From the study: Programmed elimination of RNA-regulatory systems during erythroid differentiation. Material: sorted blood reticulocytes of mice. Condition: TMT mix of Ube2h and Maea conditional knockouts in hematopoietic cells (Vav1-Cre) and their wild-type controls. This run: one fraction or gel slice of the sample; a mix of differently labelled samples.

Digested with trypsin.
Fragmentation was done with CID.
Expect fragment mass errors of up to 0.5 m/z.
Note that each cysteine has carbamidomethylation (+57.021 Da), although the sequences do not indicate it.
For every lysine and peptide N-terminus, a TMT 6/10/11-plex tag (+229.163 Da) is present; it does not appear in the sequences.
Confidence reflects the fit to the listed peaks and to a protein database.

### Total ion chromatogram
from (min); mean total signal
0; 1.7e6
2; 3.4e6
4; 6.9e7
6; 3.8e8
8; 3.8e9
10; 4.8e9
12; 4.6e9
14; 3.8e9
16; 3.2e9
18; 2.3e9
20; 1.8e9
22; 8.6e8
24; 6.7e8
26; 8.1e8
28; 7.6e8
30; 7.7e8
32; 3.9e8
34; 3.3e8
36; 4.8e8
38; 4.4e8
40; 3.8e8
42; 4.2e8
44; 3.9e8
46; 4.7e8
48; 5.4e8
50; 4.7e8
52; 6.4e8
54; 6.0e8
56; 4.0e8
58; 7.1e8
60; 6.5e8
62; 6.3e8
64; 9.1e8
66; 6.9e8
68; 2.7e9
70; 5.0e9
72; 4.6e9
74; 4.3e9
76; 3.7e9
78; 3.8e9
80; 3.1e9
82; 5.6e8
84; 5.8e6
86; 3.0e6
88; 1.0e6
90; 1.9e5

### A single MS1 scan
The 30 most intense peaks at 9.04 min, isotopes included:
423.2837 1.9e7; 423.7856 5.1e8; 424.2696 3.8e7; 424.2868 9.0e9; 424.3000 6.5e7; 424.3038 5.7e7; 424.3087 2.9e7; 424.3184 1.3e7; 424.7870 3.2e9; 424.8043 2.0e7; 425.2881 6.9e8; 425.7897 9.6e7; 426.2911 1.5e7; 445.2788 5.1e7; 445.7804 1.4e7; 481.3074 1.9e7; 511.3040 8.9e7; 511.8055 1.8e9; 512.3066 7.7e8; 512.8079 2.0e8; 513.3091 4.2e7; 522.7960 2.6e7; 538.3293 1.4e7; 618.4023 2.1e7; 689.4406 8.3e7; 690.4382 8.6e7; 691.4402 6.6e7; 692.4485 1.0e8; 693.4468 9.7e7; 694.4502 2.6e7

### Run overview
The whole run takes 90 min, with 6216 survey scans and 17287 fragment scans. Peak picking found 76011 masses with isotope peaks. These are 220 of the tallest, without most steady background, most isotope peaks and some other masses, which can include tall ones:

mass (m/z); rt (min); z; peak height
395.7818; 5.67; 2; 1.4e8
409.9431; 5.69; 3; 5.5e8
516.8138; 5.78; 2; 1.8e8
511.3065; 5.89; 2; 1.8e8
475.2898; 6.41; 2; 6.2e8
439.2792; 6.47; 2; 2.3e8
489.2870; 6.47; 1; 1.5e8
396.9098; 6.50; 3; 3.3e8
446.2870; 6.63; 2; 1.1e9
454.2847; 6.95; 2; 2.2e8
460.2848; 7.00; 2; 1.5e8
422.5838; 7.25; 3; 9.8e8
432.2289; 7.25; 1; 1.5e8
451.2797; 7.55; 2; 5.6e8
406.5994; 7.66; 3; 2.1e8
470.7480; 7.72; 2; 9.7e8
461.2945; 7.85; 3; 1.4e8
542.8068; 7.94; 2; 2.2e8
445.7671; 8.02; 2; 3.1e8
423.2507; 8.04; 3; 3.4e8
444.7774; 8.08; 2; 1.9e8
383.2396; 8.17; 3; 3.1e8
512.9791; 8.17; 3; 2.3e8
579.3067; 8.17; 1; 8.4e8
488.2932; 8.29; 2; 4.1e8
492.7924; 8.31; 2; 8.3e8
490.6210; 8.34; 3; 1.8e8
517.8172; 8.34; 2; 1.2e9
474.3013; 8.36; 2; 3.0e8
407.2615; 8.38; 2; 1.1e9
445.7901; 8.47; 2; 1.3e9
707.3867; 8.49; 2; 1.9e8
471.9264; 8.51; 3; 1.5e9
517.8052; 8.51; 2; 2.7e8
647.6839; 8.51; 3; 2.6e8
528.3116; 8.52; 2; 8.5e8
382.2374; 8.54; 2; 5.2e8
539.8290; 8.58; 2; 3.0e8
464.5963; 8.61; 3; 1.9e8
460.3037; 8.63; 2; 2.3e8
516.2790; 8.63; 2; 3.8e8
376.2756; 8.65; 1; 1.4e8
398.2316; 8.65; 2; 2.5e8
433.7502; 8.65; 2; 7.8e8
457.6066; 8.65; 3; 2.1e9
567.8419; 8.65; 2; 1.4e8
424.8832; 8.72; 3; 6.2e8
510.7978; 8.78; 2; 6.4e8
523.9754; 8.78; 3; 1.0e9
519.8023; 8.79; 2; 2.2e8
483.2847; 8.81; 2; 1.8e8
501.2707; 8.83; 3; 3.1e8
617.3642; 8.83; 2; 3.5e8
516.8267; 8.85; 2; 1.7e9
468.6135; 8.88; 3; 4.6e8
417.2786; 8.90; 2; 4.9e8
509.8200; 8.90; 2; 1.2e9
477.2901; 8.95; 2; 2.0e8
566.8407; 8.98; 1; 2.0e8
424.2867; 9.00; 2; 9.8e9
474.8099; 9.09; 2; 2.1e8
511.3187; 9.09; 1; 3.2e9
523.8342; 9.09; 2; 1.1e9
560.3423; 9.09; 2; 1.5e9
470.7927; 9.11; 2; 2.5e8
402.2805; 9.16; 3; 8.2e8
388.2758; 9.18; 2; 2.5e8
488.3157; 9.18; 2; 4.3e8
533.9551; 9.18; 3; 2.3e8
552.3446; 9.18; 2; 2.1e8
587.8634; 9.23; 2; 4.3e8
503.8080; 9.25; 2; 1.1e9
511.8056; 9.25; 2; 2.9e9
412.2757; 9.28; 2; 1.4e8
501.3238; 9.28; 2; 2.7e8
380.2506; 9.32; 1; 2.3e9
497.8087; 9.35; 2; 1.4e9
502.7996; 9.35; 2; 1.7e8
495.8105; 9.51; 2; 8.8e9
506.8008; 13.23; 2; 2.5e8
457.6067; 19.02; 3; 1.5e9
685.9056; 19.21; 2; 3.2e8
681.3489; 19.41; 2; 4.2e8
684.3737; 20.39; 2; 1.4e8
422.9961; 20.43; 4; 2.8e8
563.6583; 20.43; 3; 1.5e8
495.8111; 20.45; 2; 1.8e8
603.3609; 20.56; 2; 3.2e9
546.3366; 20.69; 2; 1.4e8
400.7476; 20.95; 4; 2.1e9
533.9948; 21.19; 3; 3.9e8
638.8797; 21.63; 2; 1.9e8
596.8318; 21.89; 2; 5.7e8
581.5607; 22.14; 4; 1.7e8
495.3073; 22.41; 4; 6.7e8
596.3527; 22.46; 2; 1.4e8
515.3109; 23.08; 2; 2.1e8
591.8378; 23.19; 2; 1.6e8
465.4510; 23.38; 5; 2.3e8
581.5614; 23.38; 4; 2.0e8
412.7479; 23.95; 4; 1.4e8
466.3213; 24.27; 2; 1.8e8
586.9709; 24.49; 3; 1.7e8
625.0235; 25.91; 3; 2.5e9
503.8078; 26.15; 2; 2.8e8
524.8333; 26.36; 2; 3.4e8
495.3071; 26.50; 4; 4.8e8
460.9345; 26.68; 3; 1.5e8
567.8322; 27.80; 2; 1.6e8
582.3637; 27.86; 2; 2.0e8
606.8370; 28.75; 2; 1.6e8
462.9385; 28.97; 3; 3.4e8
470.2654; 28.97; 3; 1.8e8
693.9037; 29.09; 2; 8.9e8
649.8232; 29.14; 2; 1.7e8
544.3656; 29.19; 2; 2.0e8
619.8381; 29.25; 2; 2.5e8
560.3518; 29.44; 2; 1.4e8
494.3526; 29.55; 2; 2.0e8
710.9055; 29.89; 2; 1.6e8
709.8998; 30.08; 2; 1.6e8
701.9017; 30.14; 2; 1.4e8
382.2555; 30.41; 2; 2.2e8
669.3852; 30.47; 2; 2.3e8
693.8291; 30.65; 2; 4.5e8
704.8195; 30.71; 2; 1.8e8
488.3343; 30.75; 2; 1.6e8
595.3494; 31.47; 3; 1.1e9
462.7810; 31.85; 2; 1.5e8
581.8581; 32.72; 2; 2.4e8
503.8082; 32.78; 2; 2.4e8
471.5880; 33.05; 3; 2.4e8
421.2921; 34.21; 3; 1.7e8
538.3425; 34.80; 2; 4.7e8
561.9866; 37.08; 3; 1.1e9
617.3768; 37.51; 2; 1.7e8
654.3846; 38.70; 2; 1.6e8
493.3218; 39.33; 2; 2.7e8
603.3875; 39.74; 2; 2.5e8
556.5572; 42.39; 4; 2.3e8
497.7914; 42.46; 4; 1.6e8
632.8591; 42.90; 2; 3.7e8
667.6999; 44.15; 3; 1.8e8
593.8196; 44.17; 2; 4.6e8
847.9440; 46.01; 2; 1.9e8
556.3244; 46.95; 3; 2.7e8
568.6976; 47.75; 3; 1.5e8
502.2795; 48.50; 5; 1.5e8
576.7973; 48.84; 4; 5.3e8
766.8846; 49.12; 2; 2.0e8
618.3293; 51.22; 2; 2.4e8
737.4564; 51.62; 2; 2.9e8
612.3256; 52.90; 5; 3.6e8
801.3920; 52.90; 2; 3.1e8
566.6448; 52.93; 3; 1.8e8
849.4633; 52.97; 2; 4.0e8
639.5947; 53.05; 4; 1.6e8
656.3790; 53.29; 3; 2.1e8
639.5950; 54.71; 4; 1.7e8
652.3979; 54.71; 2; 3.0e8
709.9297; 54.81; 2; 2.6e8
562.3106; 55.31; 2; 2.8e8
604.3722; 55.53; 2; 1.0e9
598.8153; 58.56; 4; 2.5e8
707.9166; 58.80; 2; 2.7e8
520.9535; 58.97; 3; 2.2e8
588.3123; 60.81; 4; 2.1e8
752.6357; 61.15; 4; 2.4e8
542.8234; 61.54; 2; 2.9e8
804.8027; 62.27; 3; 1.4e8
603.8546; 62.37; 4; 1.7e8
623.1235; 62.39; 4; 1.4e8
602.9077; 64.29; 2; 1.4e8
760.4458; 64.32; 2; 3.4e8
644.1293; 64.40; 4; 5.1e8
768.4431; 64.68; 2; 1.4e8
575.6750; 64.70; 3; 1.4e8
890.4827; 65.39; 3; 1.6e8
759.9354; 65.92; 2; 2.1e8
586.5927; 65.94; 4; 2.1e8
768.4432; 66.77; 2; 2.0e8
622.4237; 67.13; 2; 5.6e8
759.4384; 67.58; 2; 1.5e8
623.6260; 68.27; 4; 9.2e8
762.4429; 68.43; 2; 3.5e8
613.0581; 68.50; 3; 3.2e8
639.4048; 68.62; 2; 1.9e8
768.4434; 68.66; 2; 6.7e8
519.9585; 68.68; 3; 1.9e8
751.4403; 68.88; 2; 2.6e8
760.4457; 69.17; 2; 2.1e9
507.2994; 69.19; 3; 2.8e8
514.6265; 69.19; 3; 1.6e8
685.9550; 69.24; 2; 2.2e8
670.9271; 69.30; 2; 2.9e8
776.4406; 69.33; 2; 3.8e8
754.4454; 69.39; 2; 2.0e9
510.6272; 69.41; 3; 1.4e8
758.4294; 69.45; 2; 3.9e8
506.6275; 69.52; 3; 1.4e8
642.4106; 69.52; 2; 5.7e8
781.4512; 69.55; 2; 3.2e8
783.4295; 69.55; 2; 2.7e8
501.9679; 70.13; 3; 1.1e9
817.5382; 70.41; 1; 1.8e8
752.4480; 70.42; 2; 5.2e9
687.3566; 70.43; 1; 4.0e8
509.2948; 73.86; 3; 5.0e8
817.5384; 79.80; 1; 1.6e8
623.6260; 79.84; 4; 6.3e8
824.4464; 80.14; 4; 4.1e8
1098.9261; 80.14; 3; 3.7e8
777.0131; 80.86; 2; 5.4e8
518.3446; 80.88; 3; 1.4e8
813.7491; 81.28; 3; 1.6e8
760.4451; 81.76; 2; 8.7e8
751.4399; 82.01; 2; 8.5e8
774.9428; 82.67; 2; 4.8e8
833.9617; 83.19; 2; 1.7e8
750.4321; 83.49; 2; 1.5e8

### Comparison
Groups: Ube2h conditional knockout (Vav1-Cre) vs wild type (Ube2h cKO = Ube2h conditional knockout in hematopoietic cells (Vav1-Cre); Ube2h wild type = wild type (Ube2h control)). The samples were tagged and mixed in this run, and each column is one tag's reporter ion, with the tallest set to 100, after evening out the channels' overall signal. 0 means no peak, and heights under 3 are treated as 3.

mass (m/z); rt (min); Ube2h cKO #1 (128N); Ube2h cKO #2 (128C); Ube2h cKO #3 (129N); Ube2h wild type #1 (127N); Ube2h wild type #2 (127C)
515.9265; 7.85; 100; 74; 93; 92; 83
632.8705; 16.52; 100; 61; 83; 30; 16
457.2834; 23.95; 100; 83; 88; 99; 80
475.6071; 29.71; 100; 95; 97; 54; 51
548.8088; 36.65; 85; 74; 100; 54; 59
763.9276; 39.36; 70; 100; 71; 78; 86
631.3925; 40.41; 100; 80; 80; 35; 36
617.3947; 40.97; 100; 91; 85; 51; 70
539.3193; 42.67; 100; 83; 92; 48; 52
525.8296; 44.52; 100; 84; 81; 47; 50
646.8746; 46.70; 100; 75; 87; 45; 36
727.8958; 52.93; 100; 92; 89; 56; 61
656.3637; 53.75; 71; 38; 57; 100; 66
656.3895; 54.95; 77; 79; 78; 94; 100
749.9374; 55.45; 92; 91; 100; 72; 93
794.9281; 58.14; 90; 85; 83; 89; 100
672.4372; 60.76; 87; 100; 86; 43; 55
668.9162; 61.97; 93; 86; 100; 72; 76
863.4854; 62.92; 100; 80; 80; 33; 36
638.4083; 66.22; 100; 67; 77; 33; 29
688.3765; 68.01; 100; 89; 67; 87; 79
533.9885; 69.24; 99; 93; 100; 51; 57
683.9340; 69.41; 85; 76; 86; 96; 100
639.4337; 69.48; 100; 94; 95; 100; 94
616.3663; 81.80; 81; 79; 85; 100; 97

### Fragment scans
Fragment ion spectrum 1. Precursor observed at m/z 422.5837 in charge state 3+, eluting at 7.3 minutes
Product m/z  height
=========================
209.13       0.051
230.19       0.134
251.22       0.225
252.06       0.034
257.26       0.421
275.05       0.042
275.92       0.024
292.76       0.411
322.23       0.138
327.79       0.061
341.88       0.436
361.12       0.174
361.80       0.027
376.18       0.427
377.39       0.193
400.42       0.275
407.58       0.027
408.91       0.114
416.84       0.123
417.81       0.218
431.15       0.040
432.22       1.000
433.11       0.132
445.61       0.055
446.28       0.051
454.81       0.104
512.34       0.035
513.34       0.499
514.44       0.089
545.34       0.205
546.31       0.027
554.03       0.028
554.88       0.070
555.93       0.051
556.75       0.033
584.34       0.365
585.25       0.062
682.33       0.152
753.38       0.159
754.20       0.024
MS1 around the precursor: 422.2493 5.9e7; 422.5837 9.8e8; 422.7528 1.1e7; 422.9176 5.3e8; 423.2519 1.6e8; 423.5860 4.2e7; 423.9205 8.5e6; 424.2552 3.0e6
Candidates: {"SDLHAHK": "99%"}
Fragment matches: 432.22 is b2 | 513.34 is y2 | 341.88 is b4²⁺ | 376.18 is y1 | 257.26 is y2²⁺ | 292.76 is y3²⁺ | 584.34 is y3 | 417.81 is y5²⁺ | 545.34 is b3 | 361.12 is y4²⁺ | 753.38 is b5 | 682.33 is b4 | 433.11 is b2+i | 416.84 is precursor-H2O³⁺ | 514.44 is y2+i | 585.25 is y3+i | 546.31 is b3+i | 754.20 is b5+i

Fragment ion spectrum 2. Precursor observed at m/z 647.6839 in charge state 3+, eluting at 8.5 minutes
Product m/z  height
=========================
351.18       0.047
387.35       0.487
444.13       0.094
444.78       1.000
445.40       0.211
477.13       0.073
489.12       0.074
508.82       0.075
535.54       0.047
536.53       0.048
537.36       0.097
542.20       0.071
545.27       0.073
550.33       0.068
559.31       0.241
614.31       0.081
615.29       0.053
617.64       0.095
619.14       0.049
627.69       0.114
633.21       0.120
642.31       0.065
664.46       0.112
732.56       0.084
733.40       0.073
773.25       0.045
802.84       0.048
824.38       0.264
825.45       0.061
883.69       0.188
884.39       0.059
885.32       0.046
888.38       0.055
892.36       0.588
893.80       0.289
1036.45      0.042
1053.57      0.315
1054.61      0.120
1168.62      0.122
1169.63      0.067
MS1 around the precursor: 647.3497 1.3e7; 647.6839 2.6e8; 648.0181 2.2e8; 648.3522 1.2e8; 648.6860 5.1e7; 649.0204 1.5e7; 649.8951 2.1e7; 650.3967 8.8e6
Candidates: {"AKDDQTPLHCAAR": "99%"}
Fragment matches: 444.78 is b4²⁺ | 387.35 is b3²⁺ | 1053.57 is y9 | 824.38 is y7 | 559.31 is b6²⁺ | 1168.62 is y10 | 1054.61 is y9+i | 664.46 is b8²⁺ | 614.31 is y5 | 508.82 is b5²⁺ | 477.13 is y4 | 550.33 is b6-H2O²⁺ | 1169.63 is y10+i | 642.31 is y11²⁺ | 825.45 is y7+i

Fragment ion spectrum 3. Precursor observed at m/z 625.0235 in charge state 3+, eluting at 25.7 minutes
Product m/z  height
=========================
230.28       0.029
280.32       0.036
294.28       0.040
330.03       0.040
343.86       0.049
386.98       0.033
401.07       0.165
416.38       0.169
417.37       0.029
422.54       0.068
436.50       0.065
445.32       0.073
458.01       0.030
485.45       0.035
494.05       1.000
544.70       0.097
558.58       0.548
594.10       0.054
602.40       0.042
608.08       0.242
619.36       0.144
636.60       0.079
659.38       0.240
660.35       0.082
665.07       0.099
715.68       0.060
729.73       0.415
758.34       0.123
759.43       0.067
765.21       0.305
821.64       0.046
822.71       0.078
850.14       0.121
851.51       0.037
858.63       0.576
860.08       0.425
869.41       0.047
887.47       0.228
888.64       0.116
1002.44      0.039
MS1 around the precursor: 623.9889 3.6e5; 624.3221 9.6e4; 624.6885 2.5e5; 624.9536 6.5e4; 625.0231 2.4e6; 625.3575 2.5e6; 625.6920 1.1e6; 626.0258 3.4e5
Candidates: {"KVNADEVGGEALGR": "99%"}
Fragment matches: 494.05 is b5²⁺ | 558.58 is b6²⁺ | 729.73 is b10²⁺ | 765.21 is b11²⁺ | 608.08 is b7²⁺ | 659.38 is y7 | 887.47 is y9 | 416.38 is y4 | 401.07 is b3²⁺ | 619.36 is precursor-H2O³⁺ | 758.34 is y8 | 850.14 is b13²⁺ | 888.64 is y9+i | 665.07 is b9²⁺ | 660.35 is y7+i | 636.60 is b8²⁺ | 759.43 is y8+i | 436.50 is b4²⁺ | 343.86 is b2²⁺ | 821.64 is b12²⁺ | 602.40 is y6 | 294.28 is b1²⁺ | 1002.44 is y10 | 417.37 is y4+i

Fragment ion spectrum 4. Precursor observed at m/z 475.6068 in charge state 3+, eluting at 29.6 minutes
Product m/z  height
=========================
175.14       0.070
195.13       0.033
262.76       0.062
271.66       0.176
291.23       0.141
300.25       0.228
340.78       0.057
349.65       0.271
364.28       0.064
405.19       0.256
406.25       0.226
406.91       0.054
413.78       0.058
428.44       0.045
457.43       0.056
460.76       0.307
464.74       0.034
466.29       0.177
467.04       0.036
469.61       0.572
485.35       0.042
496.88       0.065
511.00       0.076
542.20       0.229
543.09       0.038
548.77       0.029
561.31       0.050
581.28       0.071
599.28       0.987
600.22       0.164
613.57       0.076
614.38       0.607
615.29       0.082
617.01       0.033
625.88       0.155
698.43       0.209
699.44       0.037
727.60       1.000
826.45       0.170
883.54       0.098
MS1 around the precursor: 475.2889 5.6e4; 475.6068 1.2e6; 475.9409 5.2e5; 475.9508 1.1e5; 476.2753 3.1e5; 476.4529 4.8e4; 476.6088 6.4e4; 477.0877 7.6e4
Candidates: {"VVGELVGHTER": "99%"}
Fragment matches: 727.60 is b5 | 599.28 is y5 | 614.38 is b4 | 469.61 is precursor-H2O³⁺ | 349.65 is y6²⁺ | 405.19 is y3 | 542.20 is y4 | 300.25 is y5²⁺ | 698.43 is y6 | 271.66 is y4²⁺ | 826.45 is b6 | 600.22 is y5+i | 625.88 is b10²⁺ | 291.23 is y5-H2O²⁺ | 883.54 is b7 | 615.29 is b4+i | 511.00 is b8²⁺ | 581.28 is y5-H2O | 175.14 is y1 | 364.28 is b5²⁺ | 413.78 is b6²⁺ | 340.78 is y6-H2O²⁺ | 561.31 is b9²⁺ | 428.44 is b2 | 485.35 is b3 | 543.09 is y4+i | 699.44 is y6+i | 617.01 is b10-H2O²⁺ | 548.77 is y10²⁺

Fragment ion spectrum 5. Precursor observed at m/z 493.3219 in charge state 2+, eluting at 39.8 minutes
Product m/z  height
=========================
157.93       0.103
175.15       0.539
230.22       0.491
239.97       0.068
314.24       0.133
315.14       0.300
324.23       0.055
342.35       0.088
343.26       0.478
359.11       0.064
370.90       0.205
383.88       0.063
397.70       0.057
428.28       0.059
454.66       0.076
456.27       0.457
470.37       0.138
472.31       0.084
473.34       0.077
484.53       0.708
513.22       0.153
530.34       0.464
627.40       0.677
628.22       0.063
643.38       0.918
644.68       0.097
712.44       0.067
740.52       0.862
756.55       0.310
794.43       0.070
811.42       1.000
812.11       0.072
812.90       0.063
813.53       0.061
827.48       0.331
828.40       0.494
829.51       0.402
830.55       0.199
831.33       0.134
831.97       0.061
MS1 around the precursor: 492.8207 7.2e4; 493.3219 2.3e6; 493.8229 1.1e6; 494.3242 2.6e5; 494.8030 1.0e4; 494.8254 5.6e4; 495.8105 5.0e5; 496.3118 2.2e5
Candidates: {"LIGNLAR": "99%"}
Fragment matches: 811.42 is b6 | 643.38 is y6 | 740.52 is b5 | 484.53 is precursor-H2O²⁺ | 627.40 is b4 | 175.15 is y1 | 343.26 is b1 | 530.34 is y5 | 456.27 is b2 | 315.14 is a1 | 513.22 is b3 or y5-NH3 | 794.43 is b6-NH3 | 712.44 is a5 | 359.11 is y3 | 628.22 is b4+i | 428.28 is a2

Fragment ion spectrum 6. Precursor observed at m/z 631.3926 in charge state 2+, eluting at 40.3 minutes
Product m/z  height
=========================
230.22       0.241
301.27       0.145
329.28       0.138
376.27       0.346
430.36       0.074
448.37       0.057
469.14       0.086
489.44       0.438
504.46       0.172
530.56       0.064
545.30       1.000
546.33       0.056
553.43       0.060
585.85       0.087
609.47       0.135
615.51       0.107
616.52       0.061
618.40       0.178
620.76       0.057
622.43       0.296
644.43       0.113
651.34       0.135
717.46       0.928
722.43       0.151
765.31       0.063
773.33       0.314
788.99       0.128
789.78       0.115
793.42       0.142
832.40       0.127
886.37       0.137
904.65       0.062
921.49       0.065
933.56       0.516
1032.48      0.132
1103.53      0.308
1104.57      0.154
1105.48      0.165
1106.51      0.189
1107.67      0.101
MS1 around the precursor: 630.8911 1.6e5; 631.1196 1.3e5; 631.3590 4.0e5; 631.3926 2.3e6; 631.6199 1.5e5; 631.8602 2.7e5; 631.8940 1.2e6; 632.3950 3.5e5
Candidates: {"VTDVELK": "99%"}
Fragment matches: 545.30 is b3 | 717.46 is y4 | 933.56 is y6 | 489.44 is y2 | 376.27 is y1 | 773.33 is b5 | 622.43 is precursor-H2O²⁺ | 618.40 is y3 | 301.27 is a1 | 329.28 is b1 | 886.37 is b6 | 832.40 is y5 | 644.43 is b4 | 430.36 is b2 | 546.33 is b3+i

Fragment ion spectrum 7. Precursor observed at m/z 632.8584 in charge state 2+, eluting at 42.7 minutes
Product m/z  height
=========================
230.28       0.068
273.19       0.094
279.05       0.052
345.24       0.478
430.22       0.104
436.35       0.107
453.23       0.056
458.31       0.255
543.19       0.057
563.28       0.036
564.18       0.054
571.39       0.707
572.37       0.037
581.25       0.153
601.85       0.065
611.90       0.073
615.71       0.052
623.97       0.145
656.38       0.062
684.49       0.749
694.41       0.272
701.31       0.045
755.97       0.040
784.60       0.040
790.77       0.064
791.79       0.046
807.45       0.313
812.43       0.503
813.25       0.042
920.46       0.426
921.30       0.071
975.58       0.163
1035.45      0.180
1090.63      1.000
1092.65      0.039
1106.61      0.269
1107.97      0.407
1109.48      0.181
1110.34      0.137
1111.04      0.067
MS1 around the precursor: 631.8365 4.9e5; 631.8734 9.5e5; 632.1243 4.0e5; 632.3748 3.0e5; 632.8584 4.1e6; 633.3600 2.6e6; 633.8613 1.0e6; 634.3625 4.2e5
Candidates: {"DILIQYDR": "99%"}
Fragment matches: 1090.63 is b7 | 684.49 is b4 | 571.39 is b3 | 812.43 is b5 | 345.24 is b1 | 920.46 is y7 | 807.45 is y6 | 694.41 is y5 | 458.31 is b2 | 975.58 is b6 | 581.25 is y4 | 623.97 is precursor-H2O²⁺ | 430.22 is a2 | 273.19 is y2-NH3 | 921.30 is y7+i | 656.38 is a4 | 453.23 is y3 | 564.18 is y4-NH3 | 813.25 is b5+i | 784.60 is a5 | 572.37 is b3+i | 563.28 is y4-H2O

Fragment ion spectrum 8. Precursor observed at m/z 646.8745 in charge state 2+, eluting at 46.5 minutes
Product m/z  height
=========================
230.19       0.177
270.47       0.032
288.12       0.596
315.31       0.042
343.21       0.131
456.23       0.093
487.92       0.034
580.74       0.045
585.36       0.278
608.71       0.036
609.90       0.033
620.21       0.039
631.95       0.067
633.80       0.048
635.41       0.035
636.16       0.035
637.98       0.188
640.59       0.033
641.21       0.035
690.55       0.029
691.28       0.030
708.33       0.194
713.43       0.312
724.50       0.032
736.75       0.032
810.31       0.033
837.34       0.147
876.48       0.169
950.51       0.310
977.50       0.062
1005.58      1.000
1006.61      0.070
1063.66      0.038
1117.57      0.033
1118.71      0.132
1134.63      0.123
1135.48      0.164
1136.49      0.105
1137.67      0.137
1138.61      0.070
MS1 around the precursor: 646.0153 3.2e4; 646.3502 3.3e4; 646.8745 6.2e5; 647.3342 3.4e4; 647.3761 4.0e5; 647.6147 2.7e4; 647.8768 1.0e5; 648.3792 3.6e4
Candidates: {"LIEQYELR": "99%"}
Fragment matches: 1005.58 is b6 | 288.12 is y2 | 713.43 is b4 | 950.51 is y7 | 585.36 is b3 | 708.33 is y5 | 637.98 is precursor-H2O²⁺ | 876.48 is b5 | 837.34 is y6 | 1118.71 is b7 | 343.21 is b1 | 456.23 is b2 | 1006.61 is b6+i | 977.50 is a6 | 315.31 is a1 | 691.28 is y5-NH3

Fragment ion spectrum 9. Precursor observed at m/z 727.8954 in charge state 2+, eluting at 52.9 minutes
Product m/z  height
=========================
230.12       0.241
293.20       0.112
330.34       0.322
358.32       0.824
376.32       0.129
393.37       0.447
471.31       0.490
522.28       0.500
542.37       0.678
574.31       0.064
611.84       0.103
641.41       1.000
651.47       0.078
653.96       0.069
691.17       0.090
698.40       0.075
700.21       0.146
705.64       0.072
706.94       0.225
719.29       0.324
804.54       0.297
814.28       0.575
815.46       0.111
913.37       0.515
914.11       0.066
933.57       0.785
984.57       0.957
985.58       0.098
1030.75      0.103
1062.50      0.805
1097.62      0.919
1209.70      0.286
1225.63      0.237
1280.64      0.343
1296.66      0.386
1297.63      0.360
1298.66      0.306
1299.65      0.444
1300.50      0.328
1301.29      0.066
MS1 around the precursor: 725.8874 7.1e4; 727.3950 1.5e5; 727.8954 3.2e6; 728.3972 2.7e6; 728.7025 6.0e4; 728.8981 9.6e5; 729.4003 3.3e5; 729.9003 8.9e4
Candidates: {"QLAVYEEFAR": "99%"}
Fragment matches: 641.41 is b4 | 984.57 is y8 | 1097.62 is y9 | 358.32 is b1 | 1062.50 is b7 | 933.57 is b6 | 542.37 is b3 | 814.28 is y6 | 913.37 is y7 | 522.28 is y4 | 471.31 is b2 | 393.37 is y3 | 1280.64 is b9 | 719.29 is precursor-H2O²⁺ | 330.34 is a1 | 804.54 is b5 | 1209.70 is b8 | 376.32 is y3-NH3 | 815.46 is y6+i | 985.58 is y8+i | 651.47 is y5

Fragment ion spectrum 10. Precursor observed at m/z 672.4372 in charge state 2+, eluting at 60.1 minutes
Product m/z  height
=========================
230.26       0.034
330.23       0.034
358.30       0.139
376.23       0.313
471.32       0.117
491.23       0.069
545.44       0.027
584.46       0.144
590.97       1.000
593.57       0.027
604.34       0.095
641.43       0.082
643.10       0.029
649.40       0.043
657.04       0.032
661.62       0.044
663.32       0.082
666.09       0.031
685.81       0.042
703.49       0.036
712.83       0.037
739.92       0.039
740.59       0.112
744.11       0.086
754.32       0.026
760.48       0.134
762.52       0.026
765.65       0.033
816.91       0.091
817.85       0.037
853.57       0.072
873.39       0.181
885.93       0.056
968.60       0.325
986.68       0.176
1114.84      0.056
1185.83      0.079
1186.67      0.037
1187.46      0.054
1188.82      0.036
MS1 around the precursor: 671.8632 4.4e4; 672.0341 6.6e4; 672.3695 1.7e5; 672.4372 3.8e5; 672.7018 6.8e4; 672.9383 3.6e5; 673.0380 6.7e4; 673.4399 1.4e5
Candidates: {"QILGVIDK": "99%"}
Fragment matches: 968.60 is b7 | 376.23 is y1 | 873.39 is y6 | 986.68 is y7 | 584.46 is b3 | 358.30 is b1 | 760.48 is y5 | 471.32 is b2 | 740.59 is b5 | 604.34 is y3 | 641.43 is b4 | 663.32 is precursor-H2O²⁺ | 853.57 is b6 | 491.23 is y2 | 703.49 is y4 | 330.23 is a1

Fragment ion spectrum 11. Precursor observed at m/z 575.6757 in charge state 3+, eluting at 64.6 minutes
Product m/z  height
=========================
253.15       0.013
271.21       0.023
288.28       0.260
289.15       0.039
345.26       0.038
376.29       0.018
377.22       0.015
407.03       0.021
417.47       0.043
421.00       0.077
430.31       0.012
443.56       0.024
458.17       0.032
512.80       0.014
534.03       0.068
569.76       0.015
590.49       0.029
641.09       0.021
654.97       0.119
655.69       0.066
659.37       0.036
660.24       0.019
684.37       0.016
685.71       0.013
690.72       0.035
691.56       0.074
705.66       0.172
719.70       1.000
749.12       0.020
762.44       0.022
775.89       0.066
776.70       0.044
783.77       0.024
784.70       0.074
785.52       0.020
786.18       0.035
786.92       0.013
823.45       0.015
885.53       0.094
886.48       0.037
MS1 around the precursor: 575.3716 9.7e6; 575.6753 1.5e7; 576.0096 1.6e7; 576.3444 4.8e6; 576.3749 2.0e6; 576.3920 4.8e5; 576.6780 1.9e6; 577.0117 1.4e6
Candidates: {"DILLRPELEELR": "99%"}
Fragment matches: 719.70 is b10²⁺ | 288.28 is y2 | 654.97 is b9²⁺ | 885.53 is y7 | 421.00 is b5²⁺ | 534.03 is b7²⁺ | 345.26 is b1 | 886.48 is y7+i | 659.37 is y5 | 590.49 is b8²⁺ | 271.21 is y2-NH3 | 660.24 is y5+i

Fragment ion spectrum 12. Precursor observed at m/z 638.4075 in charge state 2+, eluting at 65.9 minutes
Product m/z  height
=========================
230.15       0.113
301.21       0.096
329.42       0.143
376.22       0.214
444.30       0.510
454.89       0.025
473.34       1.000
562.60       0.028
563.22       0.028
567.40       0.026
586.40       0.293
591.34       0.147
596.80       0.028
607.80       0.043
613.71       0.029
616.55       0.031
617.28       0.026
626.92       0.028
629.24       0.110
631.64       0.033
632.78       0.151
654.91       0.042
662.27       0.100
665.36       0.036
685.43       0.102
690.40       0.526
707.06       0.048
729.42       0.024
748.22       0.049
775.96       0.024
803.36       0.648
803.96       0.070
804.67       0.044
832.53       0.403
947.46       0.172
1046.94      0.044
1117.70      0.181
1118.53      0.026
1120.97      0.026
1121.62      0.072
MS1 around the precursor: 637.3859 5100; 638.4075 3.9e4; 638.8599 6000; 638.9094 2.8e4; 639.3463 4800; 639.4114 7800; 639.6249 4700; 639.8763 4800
Candidates: {"VDFVIPK": "99%"}
Fragment matches: 473.34 is y2 | 803.36 is b5 | 690.40 is b4 | 444.30 is b2 | 832.53 is y5 | 586.40 is y3 | 376.22 is y1 | 947.46 is y6 | 591.34 is b3 | 329.42 is b1 | 629.24 is precursor-H2O²⁺ | 685.43 is y4 | 301.21 is a1 | 563.22 is a3

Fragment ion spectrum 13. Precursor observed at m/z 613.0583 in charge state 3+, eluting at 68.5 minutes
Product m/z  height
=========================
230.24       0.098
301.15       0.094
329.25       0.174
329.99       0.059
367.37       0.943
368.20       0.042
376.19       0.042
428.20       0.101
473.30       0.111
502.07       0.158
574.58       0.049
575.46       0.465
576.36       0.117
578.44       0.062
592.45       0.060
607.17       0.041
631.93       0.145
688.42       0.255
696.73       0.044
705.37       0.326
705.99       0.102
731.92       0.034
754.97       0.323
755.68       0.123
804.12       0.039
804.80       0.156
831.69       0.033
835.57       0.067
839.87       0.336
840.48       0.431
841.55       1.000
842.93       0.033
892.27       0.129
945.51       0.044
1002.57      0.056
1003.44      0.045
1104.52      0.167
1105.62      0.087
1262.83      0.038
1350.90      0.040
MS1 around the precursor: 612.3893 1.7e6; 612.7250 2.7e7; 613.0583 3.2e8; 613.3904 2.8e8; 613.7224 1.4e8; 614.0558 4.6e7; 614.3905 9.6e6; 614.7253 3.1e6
Candidates: {"VVFIFGPDKK": "99%"}
Fragment matches: 367.37 is y2²⁺ | 575.46 is y6²⁺ or b3 | 705.37 is y8²⁺ | 754.97 is y9²⁺ | 688.42 is b4 | 329.25 is b1 | 1104.52 is b8 | 502.07 is y5²⁺ | 631.93 is y7²⁺ | 892.27 is b6 | 473.30 is y4²⁺ | 428.20 is b2 | 301.15 is a1 | 1105.62 is b8+i | 835.57 is b5 | 1002.57 is y5 | 1003.44 is y5+i | 945.51 is y4 | 376.19 is y1 | 607.17 is precursor-H2O³⁺ | 1262.83 is y7 | 731.92 is b9²⁺

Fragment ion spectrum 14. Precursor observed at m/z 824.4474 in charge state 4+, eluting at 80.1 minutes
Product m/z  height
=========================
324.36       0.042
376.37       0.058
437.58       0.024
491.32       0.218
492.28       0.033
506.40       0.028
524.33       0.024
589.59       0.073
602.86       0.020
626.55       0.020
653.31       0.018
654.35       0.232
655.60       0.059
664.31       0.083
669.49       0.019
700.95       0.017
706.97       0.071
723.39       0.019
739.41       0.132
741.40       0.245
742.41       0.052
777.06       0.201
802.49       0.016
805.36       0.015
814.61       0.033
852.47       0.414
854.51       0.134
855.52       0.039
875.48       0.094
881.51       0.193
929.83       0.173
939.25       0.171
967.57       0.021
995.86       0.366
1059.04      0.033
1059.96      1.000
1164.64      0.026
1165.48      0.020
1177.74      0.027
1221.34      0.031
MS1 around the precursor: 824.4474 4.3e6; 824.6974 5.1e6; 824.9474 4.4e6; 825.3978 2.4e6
Candidates: {"QSPVDIDTATAQHDPALQPLLISYDK": "90%"}
Fragment matches: 1059.96 is b18²⁺ | 852.47 is b6-NH3 | 995.86 is b17²⁺ | 741.40 is y4 | 654.35 is y3 | 491.32 is y2 | 939.25 is b16²⁺ | 854.51 is y5 | 739.41 is b5-NH3 | 589.59 is y8²⁺ | 376.37 is y1 | 742.41 is y4+i | 855.52 is y5+i | 492.28 is y2+i | 1221.34 is b21²⁺ | 1177.74 is y8 | 1164.64 is b20²⁺ | 524.33 is b3-H2O | 967.57 is y6

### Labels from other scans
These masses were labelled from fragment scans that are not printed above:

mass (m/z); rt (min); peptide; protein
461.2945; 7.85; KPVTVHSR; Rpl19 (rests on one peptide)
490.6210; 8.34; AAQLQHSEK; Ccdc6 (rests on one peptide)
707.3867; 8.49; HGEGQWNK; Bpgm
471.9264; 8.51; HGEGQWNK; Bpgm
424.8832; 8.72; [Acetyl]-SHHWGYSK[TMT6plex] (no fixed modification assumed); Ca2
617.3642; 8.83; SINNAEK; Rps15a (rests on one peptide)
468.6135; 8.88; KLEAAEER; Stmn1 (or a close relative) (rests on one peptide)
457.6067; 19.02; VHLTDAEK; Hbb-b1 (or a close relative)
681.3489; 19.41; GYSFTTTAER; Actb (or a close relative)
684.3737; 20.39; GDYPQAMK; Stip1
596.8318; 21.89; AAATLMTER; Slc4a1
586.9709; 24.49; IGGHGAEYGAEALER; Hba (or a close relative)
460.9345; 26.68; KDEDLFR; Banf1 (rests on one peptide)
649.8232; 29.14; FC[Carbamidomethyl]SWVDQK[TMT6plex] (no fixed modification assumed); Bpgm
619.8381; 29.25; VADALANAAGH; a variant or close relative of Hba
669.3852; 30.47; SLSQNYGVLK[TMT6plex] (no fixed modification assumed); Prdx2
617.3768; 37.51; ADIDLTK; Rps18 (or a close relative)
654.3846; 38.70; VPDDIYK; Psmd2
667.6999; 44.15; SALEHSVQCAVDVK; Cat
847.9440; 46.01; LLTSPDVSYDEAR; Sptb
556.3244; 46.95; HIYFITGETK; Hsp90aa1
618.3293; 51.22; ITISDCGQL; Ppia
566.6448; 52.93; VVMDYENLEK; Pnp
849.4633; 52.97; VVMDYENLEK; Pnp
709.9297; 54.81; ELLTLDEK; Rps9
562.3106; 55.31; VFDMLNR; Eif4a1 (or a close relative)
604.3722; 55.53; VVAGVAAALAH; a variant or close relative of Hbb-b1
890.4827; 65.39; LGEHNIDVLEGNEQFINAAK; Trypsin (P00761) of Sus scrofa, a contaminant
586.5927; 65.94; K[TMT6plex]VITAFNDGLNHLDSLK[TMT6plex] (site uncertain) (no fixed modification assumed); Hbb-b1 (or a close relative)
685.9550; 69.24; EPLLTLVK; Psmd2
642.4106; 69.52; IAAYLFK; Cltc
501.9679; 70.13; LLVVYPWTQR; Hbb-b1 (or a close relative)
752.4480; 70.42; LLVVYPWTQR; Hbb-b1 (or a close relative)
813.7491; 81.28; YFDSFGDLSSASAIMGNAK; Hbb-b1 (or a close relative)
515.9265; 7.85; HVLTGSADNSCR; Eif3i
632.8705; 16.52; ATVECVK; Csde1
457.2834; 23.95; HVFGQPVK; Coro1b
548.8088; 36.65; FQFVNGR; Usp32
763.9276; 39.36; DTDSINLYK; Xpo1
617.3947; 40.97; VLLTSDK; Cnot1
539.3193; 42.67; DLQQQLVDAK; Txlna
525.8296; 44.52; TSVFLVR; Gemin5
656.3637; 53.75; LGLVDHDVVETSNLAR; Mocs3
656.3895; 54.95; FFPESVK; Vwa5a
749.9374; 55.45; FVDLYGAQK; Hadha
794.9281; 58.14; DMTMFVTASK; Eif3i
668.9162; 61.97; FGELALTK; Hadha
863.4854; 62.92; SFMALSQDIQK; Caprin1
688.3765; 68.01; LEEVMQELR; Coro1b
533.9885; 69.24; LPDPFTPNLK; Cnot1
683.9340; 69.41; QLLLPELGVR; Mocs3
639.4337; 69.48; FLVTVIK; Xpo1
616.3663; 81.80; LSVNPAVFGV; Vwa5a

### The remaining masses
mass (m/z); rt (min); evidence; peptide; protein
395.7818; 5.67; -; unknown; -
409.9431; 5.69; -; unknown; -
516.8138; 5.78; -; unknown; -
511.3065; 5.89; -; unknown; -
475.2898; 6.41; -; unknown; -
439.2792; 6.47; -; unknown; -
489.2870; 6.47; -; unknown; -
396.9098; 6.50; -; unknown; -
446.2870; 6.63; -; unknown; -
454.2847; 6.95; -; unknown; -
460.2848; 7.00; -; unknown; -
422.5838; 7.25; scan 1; SDLHAHK; Hba (or a close relative)
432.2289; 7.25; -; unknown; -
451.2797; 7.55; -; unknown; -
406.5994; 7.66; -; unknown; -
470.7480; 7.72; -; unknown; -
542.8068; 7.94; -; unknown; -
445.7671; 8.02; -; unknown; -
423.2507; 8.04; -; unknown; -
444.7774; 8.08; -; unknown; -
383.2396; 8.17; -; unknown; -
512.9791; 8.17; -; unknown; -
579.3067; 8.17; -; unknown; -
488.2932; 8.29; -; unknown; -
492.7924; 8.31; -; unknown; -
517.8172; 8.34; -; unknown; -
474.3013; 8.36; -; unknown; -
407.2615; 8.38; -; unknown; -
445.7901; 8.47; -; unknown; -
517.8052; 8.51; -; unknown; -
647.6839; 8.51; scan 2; AKDDQTPLHCAAR; Ank1
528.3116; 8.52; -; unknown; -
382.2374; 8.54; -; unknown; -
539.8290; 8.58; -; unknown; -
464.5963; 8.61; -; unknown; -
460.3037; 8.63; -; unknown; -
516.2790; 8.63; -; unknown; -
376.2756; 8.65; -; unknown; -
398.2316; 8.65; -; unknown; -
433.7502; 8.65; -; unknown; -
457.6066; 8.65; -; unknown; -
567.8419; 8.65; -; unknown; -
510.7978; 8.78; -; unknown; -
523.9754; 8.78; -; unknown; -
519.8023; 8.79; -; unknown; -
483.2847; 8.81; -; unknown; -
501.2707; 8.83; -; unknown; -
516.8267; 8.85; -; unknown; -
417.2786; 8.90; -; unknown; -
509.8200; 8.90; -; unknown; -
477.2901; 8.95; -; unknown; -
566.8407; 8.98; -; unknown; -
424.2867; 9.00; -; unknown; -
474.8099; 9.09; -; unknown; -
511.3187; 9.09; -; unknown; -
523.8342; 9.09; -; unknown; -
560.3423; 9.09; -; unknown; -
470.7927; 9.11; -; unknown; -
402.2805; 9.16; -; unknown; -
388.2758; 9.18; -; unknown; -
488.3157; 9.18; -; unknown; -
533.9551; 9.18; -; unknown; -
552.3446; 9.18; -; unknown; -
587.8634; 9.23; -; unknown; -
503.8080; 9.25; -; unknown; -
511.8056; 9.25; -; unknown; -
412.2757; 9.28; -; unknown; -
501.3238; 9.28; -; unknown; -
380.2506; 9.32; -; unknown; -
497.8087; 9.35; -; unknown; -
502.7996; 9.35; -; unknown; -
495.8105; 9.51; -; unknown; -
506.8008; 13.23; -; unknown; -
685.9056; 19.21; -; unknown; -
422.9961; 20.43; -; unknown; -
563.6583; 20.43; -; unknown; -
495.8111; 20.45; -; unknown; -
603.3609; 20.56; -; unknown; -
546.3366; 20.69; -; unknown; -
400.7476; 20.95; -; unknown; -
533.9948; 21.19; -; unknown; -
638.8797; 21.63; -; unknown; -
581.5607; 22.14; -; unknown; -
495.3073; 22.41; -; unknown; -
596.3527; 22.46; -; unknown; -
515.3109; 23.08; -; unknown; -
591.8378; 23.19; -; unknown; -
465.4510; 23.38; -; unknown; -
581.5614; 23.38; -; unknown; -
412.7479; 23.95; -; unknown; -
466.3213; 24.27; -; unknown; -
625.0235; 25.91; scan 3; KVNADEVGGEALGR; a variant or close relative of Hbb-b1
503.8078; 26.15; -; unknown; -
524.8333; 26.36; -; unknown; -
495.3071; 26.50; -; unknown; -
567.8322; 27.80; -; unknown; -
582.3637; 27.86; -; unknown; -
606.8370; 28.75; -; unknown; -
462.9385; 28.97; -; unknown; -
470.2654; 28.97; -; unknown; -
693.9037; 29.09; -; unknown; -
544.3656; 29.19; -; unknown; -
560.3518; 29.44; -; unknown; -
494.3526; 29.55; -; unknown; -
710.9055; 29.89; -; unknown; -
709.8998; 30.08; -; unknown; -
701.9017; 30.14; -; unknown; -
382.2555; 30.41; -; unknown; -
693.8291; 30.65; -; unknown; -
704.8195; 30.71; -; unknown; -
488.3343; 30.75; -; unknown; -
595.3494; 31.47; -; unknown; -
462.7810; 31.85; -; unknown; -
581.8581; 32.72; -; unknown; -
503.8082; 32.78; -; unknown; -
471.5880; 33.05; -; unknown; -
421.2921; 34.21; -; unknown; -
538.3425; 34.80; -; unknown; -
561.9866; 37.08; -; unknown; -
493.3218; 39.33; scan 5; LIGNLAR; Mthfd1
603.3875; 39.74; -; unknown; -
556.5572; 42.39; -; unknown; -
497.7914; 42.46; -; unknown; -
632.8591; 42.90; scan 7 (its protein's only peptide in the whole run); DILIQYDR; Rps16 (rests on one peptide)
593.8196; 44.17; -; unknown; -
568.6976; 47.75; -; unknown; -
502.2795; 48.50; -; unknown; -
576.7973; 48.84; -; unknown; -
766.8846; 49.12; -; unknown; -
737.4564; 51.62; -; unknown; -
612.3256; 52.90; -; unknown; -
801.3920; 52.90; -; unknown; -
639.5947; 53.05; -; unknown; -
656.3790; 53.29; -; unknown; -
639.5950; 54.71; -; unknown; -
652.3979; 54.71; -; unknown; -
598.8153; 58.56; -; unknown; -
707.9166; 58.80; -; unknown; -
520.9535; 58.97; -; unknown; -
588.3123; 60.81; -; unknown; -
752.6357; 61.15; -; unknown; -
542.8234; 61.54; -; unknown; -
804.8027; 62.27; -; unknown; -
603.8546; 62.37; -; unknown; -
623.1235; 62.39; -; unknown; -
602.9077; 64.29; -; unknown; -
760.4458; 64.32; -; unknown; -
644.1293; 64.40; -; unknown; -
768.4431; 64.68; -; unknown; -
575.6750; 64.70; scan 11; DILLRPELEELR; Cyb5r3
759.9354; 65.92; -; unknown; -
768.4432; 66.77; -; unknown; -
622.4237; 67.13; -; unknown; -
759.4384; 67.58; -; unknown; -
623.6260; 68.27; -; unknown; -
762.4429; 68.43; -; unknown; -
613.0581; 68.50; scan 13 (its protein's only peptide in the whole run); VVFIFGPDKK; Prdx6 (rests on one peptide)
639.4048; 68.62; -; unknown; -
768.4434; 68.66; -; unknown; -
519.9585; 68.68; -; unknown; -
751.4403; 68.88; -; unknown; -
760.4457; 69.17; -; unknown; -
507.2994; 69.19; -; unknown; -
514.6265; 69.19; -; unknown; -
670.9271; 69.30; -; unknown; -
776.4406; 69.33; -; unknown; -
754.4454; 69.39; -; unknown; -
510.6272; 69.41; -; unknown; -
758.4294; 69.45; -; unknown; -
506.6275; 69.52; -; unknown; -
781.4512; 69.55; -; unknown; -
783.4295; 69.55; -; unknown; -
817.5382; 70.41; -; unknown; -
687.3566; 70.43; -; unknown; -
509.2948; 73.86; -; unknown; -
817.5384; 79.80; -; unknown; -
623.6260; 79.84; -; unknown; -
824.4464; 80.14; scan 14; QSPVDIDTATAQHDPALQPLLISYDK; Ca2
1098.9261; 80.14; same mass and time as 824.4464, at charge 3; QSPVDIDTATAQHDPALQPLLISYDK; Ca2
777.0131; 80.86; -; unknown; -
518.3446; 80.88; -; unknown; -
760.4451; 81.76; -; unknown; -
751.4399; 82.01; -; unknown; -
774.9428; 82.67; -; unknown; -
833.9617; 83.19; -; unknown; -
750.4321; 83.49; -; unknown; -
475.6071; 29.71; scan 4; VVGELVGHTER; Gemin5
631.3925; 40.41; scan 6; VTDVELK; Usp32
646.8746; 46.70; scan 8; LIEQYELR; Txlna
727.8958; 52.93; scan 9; QLAVYEEFAR; Cnot1
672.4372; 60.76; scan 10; QILGVIDK; Caprin1
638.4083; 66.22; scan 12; VDFVIPK; Csde1

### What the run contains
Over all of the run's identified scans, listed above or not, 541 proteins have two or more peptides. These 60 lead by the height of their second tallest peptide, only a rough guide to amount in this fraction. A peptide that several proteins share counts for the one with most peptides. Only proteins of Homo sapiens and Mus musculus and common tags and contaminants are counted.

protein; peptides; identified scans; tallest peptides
Hemoglobin subunit beta-1 (Hbb-b1, P02088); 30; 108; 5.2e9 2.5e9 1.5e9
Carbonic anhydrase 2 (Ca2, P00920); 9; 16; 6.2e8 4.1e8 7.8e7
Hemoglobin subunit alpha (Hba, P01942); 18; 28; 9.8e8 2.5e8 1.7e8
Catalase (Cat, P24270); 4; 7; 1.9e8 1.8e8 1.8e7
Bisphosphoglycerate mutase (Bpgm, P15327); 4; 5; 1.5e9 1.7e8 1.4e6
26S proteasome non-ATPase regulatory subunit 2 (Psmd2, Q8VDM4); 3; 3; 2.2e8 1.6e8 7.8e6
C-1-tetrahydrofolate synthase, cytoplasmic (Mthfd1, Q922D8); 9; 10; 2.7e8 1.3e8 1.2e8
Stress-induced-phosphoprotein 1 (Stip1, Q60864); 3; 3; 1.4e8 1.3e8 1.8e6
Eukaryotic translation initiation factor 3 subunit C (Eif3c, Q8R1B4); 6; 7; 1.4e8 1.2e8 2.9e7
Clathrin heavy chain 1 (Cltc, Q68FD5); 6; 6; 5.7e8 1.2e8 5.3e6
Spectrin beta chain, erythrocytic (Sptb, P15508); 17; 24; 1.9e8 9.9e7 3.5e7
Heat shock protein HSP 90-alpha (Hsp90aa1, P07901); 8; 11; 2.7e8 8.5e7 7.9e6
Large ribosomal subunit protein eL20 (Rpl18a, P62717); 2; 2; 1.5e8 8.5e7
Talin-1 (Tln1, P26039); 6; 7; 1.1e8 7.4e7 5.1e7
T-complex protein 1 subunit delta (Cct4, P80315); 3; 3; 5.0e8 7.3e7 3.2e6
Ankyrin-1 (Ank1, Q02357); 8; 9; 2.6e8 7.2e7 2.7e7
Small ribosomal subunit protein uS4 (Rps9, Q6ZWN5); 4; 4; 2.6e8 7.1e7 1.4e7
Polyadenylate-binding protein 1 (Pabpc1, P29341); 7; 8; 1.3e8 6.1e7 3.1e7
Keratin, type II cytoskeletal 1 (KRT1, P04264, Homo sapiens), a common contaminant; 11; 12; 8.8e7 6.0e7 4.8e7
Heat shock cognate 71 kDa protein (Hspa8, P63017); 5; 10; 7.8e7 5.4e7 4.4e7
Serotransferrin (Tf, Q921I1); 4; 4; 7.2e7 5.4e7 2.2e6
Large ribosomal subunit protein eL18 (Rpl18, P35980); 2; 4; 1.3e8 4.8e7
Lactoylglutathione lyase (Glo1, Q9CPU0); 3; 6; 8.7e7 4.7e7 1.9e7
Peptidyl-prolyl cis-trans isomerase B (Ppib, P24369); 3; 4; 5.8e7 4.5e7 2.7e7
Peroxiredoxin-2 (Prdx2, Q61171); 3; 6; 2.3e8 4.3e7 9.3e5
Small ribosomal subunit protein eS1 (Rps3a, P97351); 5; 5; 4.5e7 4.0e7 1.5e6
Transferrin receptor protein 1 (Tfrc, Q62351); 7; 13; 6.0e7 3.7e7 2.6e7
Purine nucleoside phosphorylase (Pnp, P23492); 5; 15; 4.0e8 3.6e7 1.8e6
Large ribosomal subunit protein uL30 (Rpl7, P14148); 3; 3; 5.6e7 3.6e7 1.8e6
Malate dehydrogenase, mitochondrial (Mdh2, P08249); 3; 3; 7.3e7 3.5e7 1.0e5
Eukaryotic translation initiation factor 3 subunit A (Eif3a, P23116); 6; 11; 4.1e7 3.4e7 8.6e6
Leucine--tRNA ligase, cytoplasmic (Lars1, Q8BMJ2); 4; 6; 1.2e8 3.3e7 2.8e7
Ubiquitin-like modifier-activating enzyme 1 (Uba1, Q02053); 6; 8; 4.1e7 3.0e7 1.3e7
Arginine--tRNA ligase, cytoplasmic (Rars1, Q9D0I9); 3; 4; 4.1e7 3.0e7 1.8e7
Lysine--tRNA ligase (Kars1, Q99MN1); 2; 3; 3.1e7 2.8e7
NADH-cytochrome b5 reductase 3 (Cyb5r3, Q9DCN2); 4; 4; 1.4e8 2.7e7 9.6e6
Heterogeneous nuclear ribonucleoprotein Q (Syncrip, Q7TMK9); 5; 8; 5.3e7 2.6e7 1.6e7
T-complex protein 1 subunit gamma (Cct3, P80318); 4; 5; 1.1e8 2.6e7 6.7e6
Proteasome activator complex subunit 1 (Psme1, P97371); 4; 4; 3.2e7 2.5e7 4.2e6
Serine/threonine-protein phosphatase PP1-beta catalytic subunit (Ppp1cb, P62141); 2; 2; 5.8e7 2.5e7
Eukaryotic initiation factor 4A-I (Eif4a1, P60843); 5; 8; 2.8e8 2.4e7 6.1e6
S-phase kinase-associated protein 1 (Skp1, Q9WTX5); 3; 3; 3.6e7 2.4e7 5.2e6
Leucine-rich repeat-containing protein 47 (Lrrc47, Q505F5); 2; 3; 3.0e7 2.4e7
Bifunctional glutamate/proline--tRNA ligase (Eprs1, Q8CGC7); 7; 7; 4.5e7 2.3e7 8.1e6
Large ribosomal subunit protein eL22 (Rpl22, P67984); 2; 3; 9.2e7 2.3e7
Filamin-A (Flna, Q8BTM8); 4; 5; 3.5e7 2.2e7 4.0e6
Aspartate--tRNA ligase, cytoplasmic (Dars1, Q922B2); 5; 8; 4.1e7 2.1e7 1.3e7
(E3-independent) E2 ubiquitin-conjugating enzyme UBE2O (Ube2o, Q6ZPJ3); 9; 10; 5.7e7 1.9e7 8.2e6
26S proteasome non-ATPase regulatory subunit 3 (Psmd3, P14685); 5; 7; 3.2e7 1.9e7 1.2e7
Large ribosomal subunit protein uL23 (Rpl23a, P62751); 3; 5; 3.4e7 1.9e7 3.6e6
Guanine deaminase (Gda, Q9R111); 2; 4; 6.2e7 1.9e7
AP-2 complex subunit alpha-1 (Ap2a1, P17426); 6; 7; 7.3e7 1.8e7 8.3e6
Adaptin ear-binding coat-associated protein 2 (Necap2, Q9D1J1); 3; 3; 1.8e7 1.8e7 4.1e6
Polyadenylate-binding protein (Pabpc4, Q6PHQ9); 6; 6; 3.0e7 1.7e7 6.0e6
Aldehyde dehydrogenase 1A1 (Aldh1a1, P24549); 4; 6; 4.8e7 1.7e7 1.2e7
Spectrin alpha chain, erythrocytic 1 (Spta1, P08032); 10; 10; 1.9e7 1.6e7 1.5e7
ATP-dependent 6-phosphofructokinase, muscle type (Pfkm, P47857); 4; 5; 3.8e7 1.6e7 6.8e6
Delta-aminolevulinic acid dehydratase (Alad, P10518); 2; 5; 4.7e7 1.6e7
GTP-binding nuclear protein Ran (Ran, P62827); 2; 4; 1.3e8 1.6e7
26S proteasome non-ATPase regulatory subunit 6 (Psmd6, Q99JI4); 4; 6; 4.2e7 1.5e7 2.0e6

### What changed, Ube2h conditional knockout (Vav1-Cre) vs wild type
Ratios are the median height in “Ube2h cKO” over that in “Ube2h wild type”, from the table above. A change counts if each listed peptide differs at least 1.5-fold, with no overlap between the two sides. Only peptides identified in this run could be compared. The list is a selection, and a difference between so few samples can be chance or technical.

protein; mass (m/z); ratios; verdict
Cold shock domain-containing protein E1 (Csde1, Q91W50); 638.4083, 632.8705; 2.5, 3.6; higher in Ube2h cKO
Caprin-1 (Caprin1, Q60865); 672.4372, 863.4854; 1.8, 2.3; higher in Ube2h cKO
Alpha-taxilin (Txlna, Q6PAM1); 646.8746, 539.3193; 2.1, 1.8; higher in Ube2h cKO
Ubiquitin carboxyl-terminal hydrolase 32 (Usp32, F8VPZ3); 631.3925, 548.8088; 2.3, 1.5; higher in Ube2h cKO
Gem-associated protein 5 (Gemin5, Q8BX17); 475.6071, 525.8296; 1.8, 1.7; higher in Ube2h cKO
CCR4-NOT transcription complex subunit 1 (Cnot1, Q6ZQ08); 727.8958, 533.9885, 617.3947; 1.6, 1.8, 1.5; higher in Ube2h cKO
Trifunctional enzyme subunit alpha, mitochondrial (Hadha, Q8BMS1); 749.9374, 668.9162; 1.1, 1.3; no clear change
Coronin-1B (Coro1b, Q9WUM3); 457.2834, 688.3765; 0.98, 1.1; no clear change
Eukaryotic translation initiation factor 3 subunit I (Eif3i, Q9QZD9); 515.9265, 794.9281; 1.1, 0.9; no clear change
Exportin-1 (Xpo1, Q6P5F9); 763.9276, 639.4337; 0.87, 0.98; no clear change
von Willebrand factor A domain-containing protein 5A (Vwa5a, Q99KC8); 616.3663, 656.3895; 0.82, 0.8; no clear change
Adenylyltransferase and sulfurtransferase MOCS3 (Mocs3, A2BDX3); 683.9340, 656.3637; 0.87, 0.69; no clear change